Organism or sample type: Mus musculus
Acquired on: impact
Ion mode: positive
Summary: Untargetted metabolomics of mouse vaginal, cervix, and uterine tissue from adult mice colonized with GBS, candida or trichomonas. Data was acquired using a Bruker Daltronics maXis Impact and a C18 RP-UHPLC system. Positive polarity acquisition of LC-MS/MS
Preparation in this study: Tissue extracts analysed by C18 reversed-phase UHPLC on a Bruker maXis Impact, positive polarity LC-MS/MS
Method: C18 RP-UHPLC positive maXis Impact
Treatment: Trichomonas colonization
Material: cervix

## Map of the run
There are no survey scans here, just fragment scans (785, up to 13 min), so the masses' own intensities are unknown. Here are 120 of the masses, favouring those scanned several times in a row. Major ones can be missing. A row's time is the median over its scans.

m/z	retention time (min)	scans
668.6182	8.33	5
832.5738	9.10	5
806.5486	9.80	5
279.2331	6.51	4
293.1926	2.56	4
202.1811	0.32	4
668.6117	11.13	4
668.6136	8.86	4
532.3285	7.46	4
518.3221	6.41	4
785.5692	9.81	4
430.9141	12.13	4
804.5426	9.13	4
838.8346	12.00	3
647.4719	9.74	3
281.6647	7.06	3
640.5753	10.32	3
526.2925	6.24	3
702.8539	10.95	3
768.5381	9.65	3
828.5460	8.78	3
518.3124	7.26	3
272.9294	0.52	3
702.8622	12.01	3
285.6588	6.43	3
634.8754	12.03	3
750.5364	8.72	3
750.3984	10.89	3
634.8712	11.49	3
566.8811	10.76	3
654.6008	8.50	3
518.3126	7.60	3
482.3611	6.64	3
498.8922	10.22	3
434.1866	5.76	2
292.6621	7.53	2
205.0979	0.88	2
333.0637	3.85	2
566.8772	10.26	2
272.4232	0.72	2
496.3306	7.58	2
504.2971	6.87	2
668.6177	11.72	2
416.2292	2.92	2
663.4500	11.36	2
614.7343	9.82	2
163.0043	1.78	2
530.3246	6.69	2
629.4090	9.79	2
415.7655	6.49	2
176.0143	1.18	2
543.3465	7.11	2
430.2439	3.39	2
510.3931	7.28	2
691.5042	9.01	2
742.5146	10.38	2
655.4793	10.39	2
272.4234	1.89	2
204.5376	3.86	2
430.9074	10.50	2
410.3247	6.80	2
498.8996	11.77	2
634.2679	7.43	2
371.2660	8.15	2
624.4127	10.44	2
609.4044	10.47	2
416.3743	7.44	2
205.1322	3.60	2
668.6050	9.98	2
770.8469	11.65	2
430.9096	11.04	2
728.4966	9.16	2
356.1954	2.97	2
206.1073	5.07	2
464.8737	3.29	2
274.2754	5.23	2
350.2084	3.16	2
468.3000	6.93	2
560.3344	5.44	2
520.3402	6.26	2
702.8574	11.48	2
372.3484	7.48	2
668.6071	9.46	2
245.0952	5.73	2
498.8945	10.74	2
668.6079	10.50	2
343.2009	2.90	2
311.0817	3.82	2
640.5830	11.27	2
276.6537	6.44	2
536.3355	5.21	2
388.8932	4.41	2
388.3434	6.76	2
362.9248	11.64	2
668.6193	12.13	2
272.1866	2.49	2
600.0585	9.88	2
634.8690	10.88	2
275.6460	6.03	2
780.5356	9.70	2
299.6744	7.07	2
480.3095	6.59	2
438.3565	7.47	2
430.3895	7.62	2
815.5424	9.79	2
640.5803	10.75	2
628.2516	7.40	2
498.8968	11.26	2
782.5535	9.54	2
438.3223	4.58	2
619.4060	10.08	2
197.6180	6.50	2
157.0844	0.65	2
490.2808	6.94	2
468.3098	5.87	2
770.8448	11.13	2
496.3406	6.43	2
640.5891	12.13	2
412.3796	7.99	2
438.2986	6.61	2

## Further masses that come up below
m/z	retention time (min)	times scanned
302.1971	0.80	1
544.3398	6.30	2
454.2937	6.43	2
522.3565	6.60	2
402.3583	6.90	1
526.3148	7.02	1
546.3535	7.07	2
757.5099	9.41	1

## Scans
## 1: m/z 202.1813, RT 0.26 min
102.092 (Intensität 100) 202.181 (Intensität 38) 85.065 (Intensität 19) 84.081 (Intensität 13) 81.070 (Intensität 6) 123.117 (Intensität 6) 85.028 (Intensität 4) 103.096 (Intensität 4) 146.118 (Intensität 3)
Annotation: Neutral formula C11H23NO2 ([M+H]+); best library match 4-Hydroxy-1-(2-hydroxyethyl)-2,2,6,6-tetramethylpiperidine, SMILES CC1(C)CC(O)CC(C)(C)N1CCO.
Fragment ions:
  81.070 = C6H9+
  84.081 = C5H10N+ tetrahydropyridinium (piperidine type)
  85.065 = C5H9O+
  102.092 = C5H12NO+
  123.117 = C9H15+
  146.118 = C7H16NO2+
  202.181 = precursor

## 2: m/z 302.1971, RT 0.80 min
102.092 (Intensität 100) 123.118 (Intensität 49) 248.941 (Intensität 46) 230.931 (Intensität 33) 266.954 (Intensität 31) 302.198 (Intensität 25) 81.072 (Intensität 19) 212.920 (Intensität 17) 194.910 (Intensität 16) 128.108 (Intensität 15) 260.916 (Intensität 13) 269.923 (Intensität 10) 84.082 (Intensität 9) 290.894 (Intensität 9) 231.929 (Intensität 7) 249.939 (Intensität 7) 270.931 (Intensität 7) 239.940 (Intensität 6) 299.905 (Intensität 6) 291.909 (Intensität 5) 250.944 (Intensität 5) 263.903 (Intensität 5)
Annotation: [M+H]+ of C15H27NO5; best candidate, uncertain: CC1(C)CC(OC(=O)CCC(=O)O)CC(C)(C)N1CCO.

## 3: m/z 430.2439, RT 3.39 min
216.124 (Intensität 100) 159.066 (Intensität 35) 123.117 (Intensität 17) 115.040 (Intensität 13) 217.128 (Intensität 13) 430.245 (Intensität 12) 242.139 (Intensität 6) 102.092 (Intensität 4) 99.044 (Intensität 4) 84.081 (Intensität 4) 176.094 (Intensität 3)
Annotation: Likely COC(=O)CCC(=O)OCCN1C(C)(C)CC(OC(=O)CCC(=O)OC)CC1(C)C (C21H35NO8, [M+H]+). (p = 0.78).
Candidates for C21H35NO8 [M+H]+, with the chance of each:
  COC(=O)CCC(=O)OCCN1C(C)(C)CC(OC(=O)CCC(=O)OC)CC1(C)C 0.78
  other 0.22
Fragment ions:
  99.044 = C5H7O2+
  102.092 = C5H12NO+
  115.040 = C5H7O3+ (piece *C(=O)CCC(=O)OC)
  123.117 = C9H15+
  159.066 = C7H11O4+ (piece *CCOC(=O)CCC(=O)OC)
  216.124 = C10H18NO4+
  242.139 = C12H20NO4+
  430.245 = precursor

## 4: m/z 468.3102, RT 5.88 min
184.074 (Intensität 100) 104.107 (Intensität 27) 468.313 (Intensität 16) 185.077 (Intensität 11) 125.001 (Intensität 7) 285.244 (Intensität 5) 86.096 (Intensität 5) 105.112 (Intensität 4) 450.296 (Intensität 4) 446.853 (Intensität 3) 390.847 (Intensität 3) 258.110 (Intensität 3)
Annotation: Fragments are those of a lysophosphatidylcholine. Mass fits LPC 14:0, C22H46NO7P, as [M+H]+.
Fragment ions:
  86.096 = C5H12N+
  104.107 = C5H14NO+
  125.001 = C2H6O4P+
  184.074 = C5H15NO4P+
  285.244 = C17H33O3+
  468.313 = precursor

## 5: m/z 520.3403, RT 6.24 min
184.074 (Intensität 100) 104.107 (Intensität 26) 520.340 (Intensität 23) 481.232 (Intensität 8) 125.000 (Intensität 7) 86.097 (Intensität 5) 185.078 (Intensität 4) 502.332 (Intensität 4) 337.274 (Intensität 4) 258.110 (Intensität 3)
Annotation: Level 3: LPC 18:2 | C26H50NO7P | [M+H]+. The chain is known only by its carbons and double bonds.
Fragment ions:
  86.097 = C5H12N+
  104.107 = C5H14NO+
  125.000 = C2H6O4P+
  184.074 = C5H15NO4P+
  520.340 = precursor

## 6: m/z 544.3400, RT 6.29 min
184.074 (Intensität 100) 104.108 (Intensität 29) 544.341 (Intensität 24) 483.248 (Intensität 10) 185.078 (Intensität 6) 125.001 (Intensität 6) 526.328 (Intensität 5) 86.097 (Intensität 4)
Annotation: LPC 20:4, C28H50NO7P, [M+H]+; lysophosphatidylcholine by its class-specific fragments.
Fragment ions:
  86.097 = C5H12N+
  104.108 = C5H14NO+
  125.001 = C2H6O4P+
  184.074 = C5H15NO4P+
  544.341 = precursor

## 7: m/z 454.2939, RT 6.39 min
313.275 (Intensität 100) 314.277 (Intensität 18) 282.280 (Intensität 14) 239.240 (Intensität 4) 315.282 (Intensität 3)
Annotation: Fragments are those of a lysophosphatidylethanolamine. Mass fits LPE 16:0, C21H44NO7P, as [M+H]+.
Fragment ions:
  239.240 = C16H31O+
  282.280 = C18H36NO+
  313.275 = C19H37O3+

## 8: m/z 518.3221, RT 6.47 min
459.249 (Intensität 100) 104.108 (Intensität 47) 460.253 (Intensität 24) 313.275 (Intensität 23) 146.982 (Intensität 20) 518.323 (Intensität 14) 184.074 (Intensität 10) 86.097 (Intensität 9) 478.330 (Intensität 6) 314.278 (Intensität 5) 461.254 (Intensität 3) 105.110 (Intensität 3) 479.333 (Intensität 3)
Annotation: C24H50NO7P, [M+Na]+: LPC 16:0 or an isomer (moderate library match).
Fragment ions:
  86.097 = C5H12N+
  104.108 = C5H14NO+
  146.982 = C2H5NaO4P+
  313.275 = C19H37O3+
  459.249 = C21H41NaO7P+
  518.323 = precursor

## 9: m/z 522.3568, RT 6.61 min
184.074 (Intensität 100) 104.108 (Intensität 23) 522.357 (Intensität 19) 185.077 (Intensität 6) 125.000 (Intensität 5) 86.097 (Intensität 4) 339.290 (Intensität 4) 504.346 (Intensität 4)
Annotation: Level 3: LPC 18:1 | C26H52NO7P | [M+H]+.
Fragment ions:
  86.097 = C5H12N+
  104.108 = C5H14NO+
  125.000 = C2H6O4P+
  184.074 = C5H15NO4P+
  339.290 = C21H39O3+
  522.357 = precursor

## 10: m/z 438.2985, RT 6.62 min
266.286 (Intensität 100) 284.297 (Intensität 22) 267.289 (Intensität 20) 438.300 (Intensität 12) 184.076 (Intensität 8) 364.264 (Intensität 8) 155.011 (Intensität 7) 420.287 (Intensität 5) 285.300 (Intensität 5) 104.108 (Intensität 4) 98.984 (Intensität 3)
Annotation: [M+H]+ of C21H44NO6P. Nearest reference: LPE O-16:1; the fit is partial. (ether lysophosphatidylethanolamine).
Fragment ions:
  98.984 = H4O4P+
  155.011 = C3H8O5P+
  266.286 = C18H36N+
  284.297 = C18H38NO+
  420.287 = C21H43NO5P+
  438.300 = precursor

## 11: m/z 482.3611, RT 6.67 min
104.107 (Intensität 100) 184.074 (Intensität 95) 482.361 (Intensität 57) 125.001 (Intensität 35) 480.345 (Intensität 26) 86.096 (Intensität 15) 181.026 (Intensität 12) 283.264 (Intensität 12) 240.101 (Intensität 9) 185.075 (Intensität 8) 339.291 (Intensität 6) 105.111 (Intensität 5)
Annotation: [M+H]+ of C24H52NO6P. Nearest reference: LPC O-16:0; the fit is partial. Compound class: ether lysophosphatidylcholine.
Fragment ions:
  86.096 = C5H12N+
  104.107 = C5H14NO+
  125.001 = C2H6O4P+
  184.074 = C5H15NO4P+
  482.361 = precursor

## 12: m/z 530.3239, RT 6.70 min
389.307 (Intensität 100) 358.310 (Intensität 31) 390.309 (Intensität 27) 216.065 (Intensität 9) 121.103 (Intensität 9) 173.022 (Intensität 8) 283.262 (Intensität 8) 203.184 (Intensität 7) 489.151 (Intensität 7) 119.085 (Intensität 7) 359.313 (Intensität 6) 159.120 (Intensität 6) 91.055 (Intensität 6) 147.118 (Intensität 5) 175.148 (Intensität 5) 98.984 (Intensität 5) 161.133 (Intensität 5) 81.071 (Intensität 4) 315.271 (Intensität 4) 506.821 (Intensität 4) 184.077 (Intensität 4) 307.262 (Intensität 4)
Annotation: Fragments are those of a lysophosphatidylethanolamine. Mass fits LPE 22:4, C27H48NO7P, as [M+H]+.
Fragment ions:
  81.071 = C6H9+
  91.055 = C7H7+
  98.984 = H4O4P+
  119.085 = C9H11+
  121.103 = C9H13+
  147.118 = C11H15+
  161.133 = C12H17+
  173.022 = C3H10O6P+
  175.148 = C13H19+
  315.271 = C22H35O+
  389.307 = C25H41O3+

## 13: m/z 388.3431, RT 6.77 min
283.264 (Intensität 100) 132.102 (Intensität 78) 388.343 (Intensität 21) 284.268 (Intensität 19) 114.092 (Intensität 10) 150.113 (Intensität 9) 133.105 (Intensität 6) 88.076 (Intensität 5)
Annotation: [M+H]+ of C22H45NO4; probably 2-[bis(2-hydroxyethyl)amino]ethyl hexadecanoate, CCCCCCCCCCCCCCCC(=O)OCCN(CCO)CCO or a near isomer. (p = 0.71). Class: Fatty Acyls.
Fragment ions:
  88.076 = C4H10NO+
  114.092 = C6H12NO+
  132.102 = C6H14NO2+
  150.113 = C6H16NO3+
  283.264 = C18H35O2+
  388.343 = precursor

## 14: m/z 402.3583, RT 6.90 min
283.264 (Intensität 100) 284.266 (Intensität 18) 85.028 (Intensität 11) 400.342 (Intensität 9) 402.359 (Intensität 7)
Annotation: Tentatively 2-hexadecanoyloxyethyl-bis(2-hydroxyethyl)-methylazanium, CCCCCCCCCCCCCCCC(=O)OCC[N+](C)(CCO)CCO or a related isomer (C23H48NO4, [M]+). (p = 0.69).
Fragment ions:
  85.028 = C4H5O2+
  283.264 = C18H35O2+
  402.359 = precursor

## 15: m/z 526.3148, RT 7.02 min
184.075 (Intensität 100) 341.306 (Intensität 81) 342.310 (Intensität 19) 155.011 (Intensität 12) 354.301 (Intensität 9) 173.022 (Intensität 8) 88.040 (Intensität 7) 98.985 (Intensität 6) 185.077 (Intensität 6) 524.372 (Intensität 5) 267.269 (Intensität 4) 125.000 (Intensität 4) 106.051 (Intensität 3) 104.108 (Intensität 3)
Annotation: A weak lead: LPS 18:0, C24H48NO9P, [M+H]+. (p = 0.58).
Fragment ions:
  88.040 = C3H6NO2+
  98.985 = H4O4P+
  155.011 = C3H8O5P+
  173.022 = C3H10O6P+
  184.075 = C5H15NO4P+
  267.269 = C18H35O+
  341.306 = C21H41O3+
  354.301 = C21H40NO3+

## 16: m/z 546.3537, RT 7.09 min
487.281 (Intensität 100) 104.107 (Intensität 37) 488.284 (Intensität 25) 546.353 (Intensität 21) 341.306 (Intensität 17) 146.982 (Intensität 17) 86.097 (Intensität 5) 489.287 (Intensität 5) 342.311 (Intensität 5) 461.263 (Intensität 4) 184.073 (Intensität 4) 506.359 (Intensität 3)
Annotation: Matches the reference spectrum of LPC 18:0: C26H54NO7P, ion [M+Na]+.
Fragment ions:
  86.097 = C5H12N+
  104.107 = C5H14NO+
  146.982 = C2H5NaO4P+
  341.306 = C21H41O3+
  487.281 = C23H45NaO7P+

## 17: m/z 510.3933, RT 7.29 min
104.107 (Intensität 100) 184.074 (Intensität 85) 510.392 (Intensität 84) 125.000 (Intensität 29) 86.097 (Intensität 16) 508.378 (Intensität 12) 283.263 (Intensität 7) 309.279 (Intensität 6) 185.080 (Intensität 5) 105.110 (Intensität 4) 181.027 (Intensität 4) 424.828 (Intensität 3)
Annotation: Probably LPC O-18:0, C26H56NO6P, as [M+H]+. (p = 0.77).
Fragment ions:
  86.097 = C5H12N+
  104.107 = C5H14NO+
  125.000 = C2H6O4P+
  184.074 = C5H15NO4P+
  283.263 = C18H35O2+
  510.392 = precursor

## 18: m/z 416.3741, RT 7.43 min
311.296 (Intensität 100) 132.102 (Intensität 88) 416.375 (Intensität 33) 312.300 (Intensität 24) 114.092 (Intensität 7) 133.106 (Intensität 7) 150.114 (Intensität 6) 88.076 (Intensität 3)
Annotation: Tentatively CCCCCCCCCCCCCCCCCC(=O)OCCN(CCO)CCO or a related isomer (C24H49NO4, [M+H]+). (p = 0.63). Class: Fatty Acyls.
Fragment ions:
  114.092 = C6H12NO+
  132.102 = C6H14NO2+
  150.114 = C6H16NO3+
  311.296 = C20H39O2+
  416.375 = precursor

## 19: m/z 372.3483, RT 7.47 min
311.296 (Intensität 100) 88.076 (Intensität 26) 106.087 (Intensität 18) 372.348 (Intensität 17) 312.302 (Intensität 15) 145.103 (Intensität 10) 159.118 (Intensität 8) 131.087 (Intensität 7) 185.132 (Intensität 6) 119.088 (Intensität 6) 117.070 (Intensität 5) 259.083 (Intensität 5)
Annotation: Tentatively N,N-bis(2-hydroxyethyl)octadecanamide, CCCCCCCCCCCCCCCCCC(=O)N(CCO)CCO or a related isomer (C22H45NO3, [M+H]+). (p = 0.51). Class: Fatty Acyls.
Candidates for C22H45NO3 [M+H]+, with the chance of each:
  N,N-bis(2-hydroxyethyl)octadecanamide, CCCCCCCCCCCCCCCCCC(=O)N(CCO)CCO 0.35
  2-(2-hydroxyethylamino)ethyl octadecanoate, CCCCCCCCCCCCCCCCCC(=O)OCCNCCO 0.04
  other 0.61
Fragment ions:
  88.076 = C4H10NO+
  106.087 = C4H12NO2+
  117.070 = C9H9+
  131.087 = C10H11+
  145.103 = C11H13+
  159.118 = C12H15+
  311.296 = C20H39O2+
  372.348 = precursor

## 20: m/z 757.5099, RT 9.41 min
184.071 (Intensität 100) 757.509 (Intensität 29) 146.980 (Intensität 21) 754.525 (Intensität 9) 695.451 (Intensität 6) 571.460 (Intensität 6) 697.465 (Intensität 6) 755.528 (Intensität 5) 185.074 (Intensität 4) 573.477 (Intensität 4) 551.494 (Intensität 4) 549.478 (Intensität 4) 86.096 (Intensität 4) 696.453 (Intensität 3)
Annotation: A weak lead: PS O-34:5, C40H70NO9P, [M+NH4]+. This scan alone may not settle the call. (p = 0.60).
Fragment ions:
  146.980 = C3HNO6+•
  757.509 = precursor

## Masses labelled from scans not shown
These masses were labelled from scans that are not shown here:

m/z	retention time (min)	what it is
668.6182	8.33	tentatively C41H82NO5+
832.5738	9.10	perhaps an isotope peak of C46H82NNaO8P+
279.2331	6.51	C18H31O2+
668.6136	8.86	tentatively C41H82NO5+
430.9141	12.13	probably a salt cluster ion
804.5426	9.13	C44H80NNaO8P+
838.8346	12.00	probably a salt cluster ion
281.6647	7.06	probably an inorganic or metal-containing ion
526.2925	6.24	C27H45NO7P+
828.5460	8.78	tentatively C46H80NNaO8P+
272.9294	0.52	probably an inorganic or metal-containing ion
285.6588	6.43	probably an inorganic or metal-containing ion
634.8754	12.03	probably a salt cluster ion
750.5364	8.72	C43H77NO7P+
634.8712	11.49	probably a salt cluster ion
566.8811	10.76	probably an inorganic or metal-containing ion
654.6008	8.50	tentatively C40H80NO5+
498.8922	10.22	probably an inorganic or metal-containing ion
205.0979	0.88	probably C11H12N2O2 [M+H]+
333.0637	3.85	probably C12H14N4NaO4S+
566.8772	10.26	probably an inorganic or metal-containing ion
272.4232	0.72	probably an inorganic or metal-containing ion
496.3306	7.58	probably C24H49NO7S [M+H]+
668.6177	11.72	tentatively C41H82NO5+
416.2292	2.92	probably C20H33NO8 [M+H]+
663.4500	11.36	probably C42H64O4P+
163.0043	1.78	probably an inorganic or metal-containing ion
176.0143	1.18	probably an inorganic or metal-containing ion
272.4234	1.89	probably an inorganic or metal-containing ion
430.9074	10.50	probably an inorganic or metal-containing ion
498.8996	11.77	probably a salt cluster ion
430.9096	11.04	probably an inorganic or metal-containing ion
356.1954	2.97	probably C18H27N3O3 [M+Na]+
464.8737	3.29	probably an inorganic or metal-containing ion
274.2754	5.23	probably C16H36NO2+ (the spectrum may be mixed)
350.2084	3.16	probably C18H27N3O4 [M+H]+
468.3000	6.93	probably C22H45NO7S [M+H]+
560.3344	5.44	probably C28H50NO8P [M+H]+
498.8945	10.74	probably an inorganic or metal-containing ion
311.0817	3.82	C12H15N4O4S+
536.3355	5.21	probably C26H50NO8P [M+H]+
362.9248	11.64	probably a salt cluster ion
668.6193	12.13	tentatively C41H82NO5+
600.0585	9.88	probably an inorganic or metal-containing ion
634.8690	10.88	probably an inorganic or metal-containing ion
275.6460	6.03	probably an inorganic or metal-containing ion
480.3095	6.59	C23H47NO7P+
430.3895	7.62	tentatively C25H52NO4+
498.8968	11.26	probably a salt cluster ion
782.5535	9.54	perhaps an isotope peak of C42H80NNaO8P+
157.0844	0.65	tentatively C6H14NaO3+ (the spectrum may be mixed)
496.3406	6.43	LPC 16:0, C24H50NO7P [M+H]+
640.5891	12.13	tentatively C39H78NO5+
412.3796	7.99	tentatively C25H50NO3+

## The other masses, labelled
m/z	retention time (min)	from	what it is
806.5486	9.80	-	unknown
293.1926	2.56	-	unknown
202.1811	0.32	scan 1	putatively 4-Hydroxy-1-(2-hydroxyethyl)-2,2,6,6-tetramethylpiperidine, C11H23NO2 [M+H]+, usually a lab contaminant
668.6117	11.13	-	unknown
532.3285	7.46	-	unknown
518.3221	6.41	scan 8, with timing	probably [M+Na]+ of the molecule that gives 496.3406 (LPC 16:0)
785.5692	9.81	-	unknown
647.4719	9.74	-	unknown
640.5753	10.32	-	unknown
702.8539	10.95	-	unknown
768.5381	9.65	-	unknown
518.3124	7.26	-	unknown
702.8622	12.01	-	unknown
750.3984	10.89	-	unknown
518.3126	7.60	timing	probably [M+Na]+ of the molecule that gives 496.3306 (C24H49NO7S)
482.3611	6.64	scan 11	tentatively LPC O-16:0 or an isomer, C24H52NO6P [M+H]+
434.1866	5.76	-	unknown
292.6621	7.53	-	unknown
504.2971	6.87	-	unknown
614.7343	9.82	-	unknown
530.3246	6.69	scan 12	LPE 22:4, C27H48NO7P [M+H]+
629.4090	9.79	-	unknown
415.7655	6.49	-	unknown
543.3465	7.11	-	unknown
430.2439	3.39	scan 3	likely COC(=O)CCC(=O)OCCN1C(C)(C)CC(OC(=O)CCC(=O)OC)CC1(C)C, C21H35NO8 [M+H]+, usually a lab contaminant
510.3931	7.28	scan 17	likely LPC O-18:0, C26H56NO6P [M+H]+
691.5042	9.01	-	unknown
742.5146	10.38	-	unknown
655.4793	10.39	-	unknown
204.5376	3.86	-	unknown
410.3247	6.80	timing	probably [M+Na]+ of the molecule that gives 388.3434 (C22H45NO4), usually a lab contaminant
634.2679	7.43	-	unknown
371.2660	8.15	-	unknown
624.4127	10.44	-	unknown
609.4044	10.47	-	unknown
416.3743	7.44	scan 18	tentatively CCCCCCCCCCCCCCCCCC(=O)OCCN(CCO)CCO or an isomer, C24H49NO4 [M+H]+, usually a lab contaminant
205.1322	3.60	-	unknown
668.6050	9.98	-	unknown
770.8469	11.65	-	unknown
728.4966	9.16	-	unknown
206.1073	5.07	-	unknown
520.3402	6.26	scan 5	LPC 18:2, C26H50NO7P [M+H]+
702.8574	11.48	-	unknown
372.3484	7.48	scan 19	tentatively N,N-bis(2-hydroxyethyl)octadecanamide or an isomer, C22H45NO3 [M+H]+, usually a lab contaminant
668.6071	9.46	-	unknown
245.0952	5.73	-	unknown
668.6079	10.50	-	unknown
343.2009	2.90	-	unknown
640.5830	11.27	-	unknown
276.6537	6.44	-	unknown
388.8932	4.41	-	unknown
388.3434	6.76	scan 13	likely 2-[bis(2-hydroxyethyl)amino]ethyl hexadecanoate or an isomer, C22H45NO4 [M+H]+, usually a lab contaminant
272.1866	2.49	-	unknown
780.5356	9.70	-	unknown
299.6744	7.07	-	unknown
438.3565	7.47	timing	probably [M+Na]+ of the molecule that gives 416.3743 (tentatively CCCCCCCCCCCCCCCCCC(=O)OCCN(CCO)CCO or an isomer), usually a lab contaminant
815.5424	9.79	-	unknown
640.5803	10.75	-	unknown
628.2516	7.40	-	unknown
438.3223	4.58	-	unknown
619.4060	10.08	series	probably an ethoxylated polymer, in a series with steps of C2H4O
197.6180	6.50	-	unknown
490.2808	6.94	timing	probably [M+Na]+ of the molecule that gives 468.3000 (C22H45NO7S)
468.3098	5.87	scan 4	LPC 14:0, C22H46NO7P [M+H]+
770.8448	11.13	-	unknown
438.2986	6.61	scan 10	tentatively LPE O-16:1 or an isomer, C21H44NO6P [M+H]+
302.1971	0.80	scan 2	tentatively CC1(C)CC(OC(=O)CCC(=O)O)CC(C)(C)N1CCO, C15H27NO5 [M+H]+, usually a lab contaminant
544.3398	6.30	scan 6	LPC 20:4, C28H50NO7P [M+H]+
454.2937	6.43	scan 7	LPE 16:0, C21H44NO7P [M+H]+
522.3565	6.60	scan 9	LPC 18:1, C26H52NO7P [M+H]+
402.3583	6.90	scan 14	tentatively 2-hexadecanoyloxyethyl-bis(2-hydroxyethyl)-methylazanium or an isomer, C23H48NO4 [M]+, usually a lab contaminant
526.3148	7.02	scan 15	tentatively LPS 18:0, C24H48NO9P [M+H]+
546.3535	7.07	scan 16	putatively LPC 18:0, C26H54NO7P [M+Na]+
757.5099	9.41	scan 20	tentatively PS O-34:5, C40H70NO9P [M+NH4]+

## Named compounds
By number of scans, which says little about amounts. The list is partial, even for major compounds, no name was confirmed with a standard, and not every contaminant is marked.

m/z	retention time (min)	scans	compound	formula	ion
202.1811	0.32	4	putatively 4-Hydroxy-1-(2-hydroxyethyl)-2,2,6,6-tetramethylpiperidine, usually a lab contaminant	C11H23NO2	[M+H]+
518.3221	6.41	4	LPC 16:0	C24H50NO7P	probably [M+Na]+
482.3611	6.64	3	tentatively LPC O-16:0 or an isomer	C24H52NO6P	[M+H]+
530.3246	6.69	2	LPE 22:4	C27H48NO7P	[M+H]+
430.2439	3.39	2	likely COC(=O)CCC(=O)OCCN1C(C)(C)CC(OC(=O)CCC(=O)OC)CC1(C)C, usually a lab contaminant	C21H35NO8	[M+H]+
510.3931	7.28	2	likely LPC O-18:0	C26H56NO6P	[M+H]+
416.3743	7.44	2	tentatively CCCCCCCCCCCCCCCCCC(=O)OCCN(CCO)CCO or an isomer, usually a lab contaminant	C24H49NO4	[M+H]+
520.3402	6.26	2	LPC 18:2	C26H50NO7P	[M+H]+
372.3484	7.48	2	tentatively N,N-bis(2-hydroxyethyl)octadecanamide or an isomer, usually a lab contaminant	C22H45NO3	[M+H]+
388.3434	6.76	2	likely 2-[bis(2-hydroxyethyl)amino]ethyl hexadecanoate or an isomer, usually a lab contaminant	C22H45NO4	[M+H]+
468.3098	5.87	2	LPC 14:0	C22H46NO7P	[M+H]+
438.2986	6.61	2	tentatively LPE O-16:1 or an isomer	C21H44NO6P	[M+H]+
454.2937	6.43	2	LPE 16:0	C21H44NO7P	[M+H]+
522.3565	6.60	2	LPC 18:1	C26H52NO7P	[M+H]+
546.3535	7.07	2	putatively LPC 18:0	C26H54NO7P	[M+Na]+
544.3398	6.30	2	LPC 20:4	C28H50NO7P	[M+H]+
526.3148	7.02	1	tentatively LPS 18:0	C24H48NO9P	[M+H]+
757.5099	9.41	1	tentatively PS O-34:5	C40H70NO9P	[M+NH4]+
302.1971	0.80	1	tentatively CC1(C)CC(OC(=O)CCC(=O)O)CC(C)(C)N1CCO, usually a lab contaminant	C15H27NO5	[M+H]+
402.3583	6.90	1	tentatively 2-hexadecanoyloxyethyl-bis(2-hydroxyethyl)-methylazanium or an isomer, usually a lab contaminant	C23H48NO4	[M]+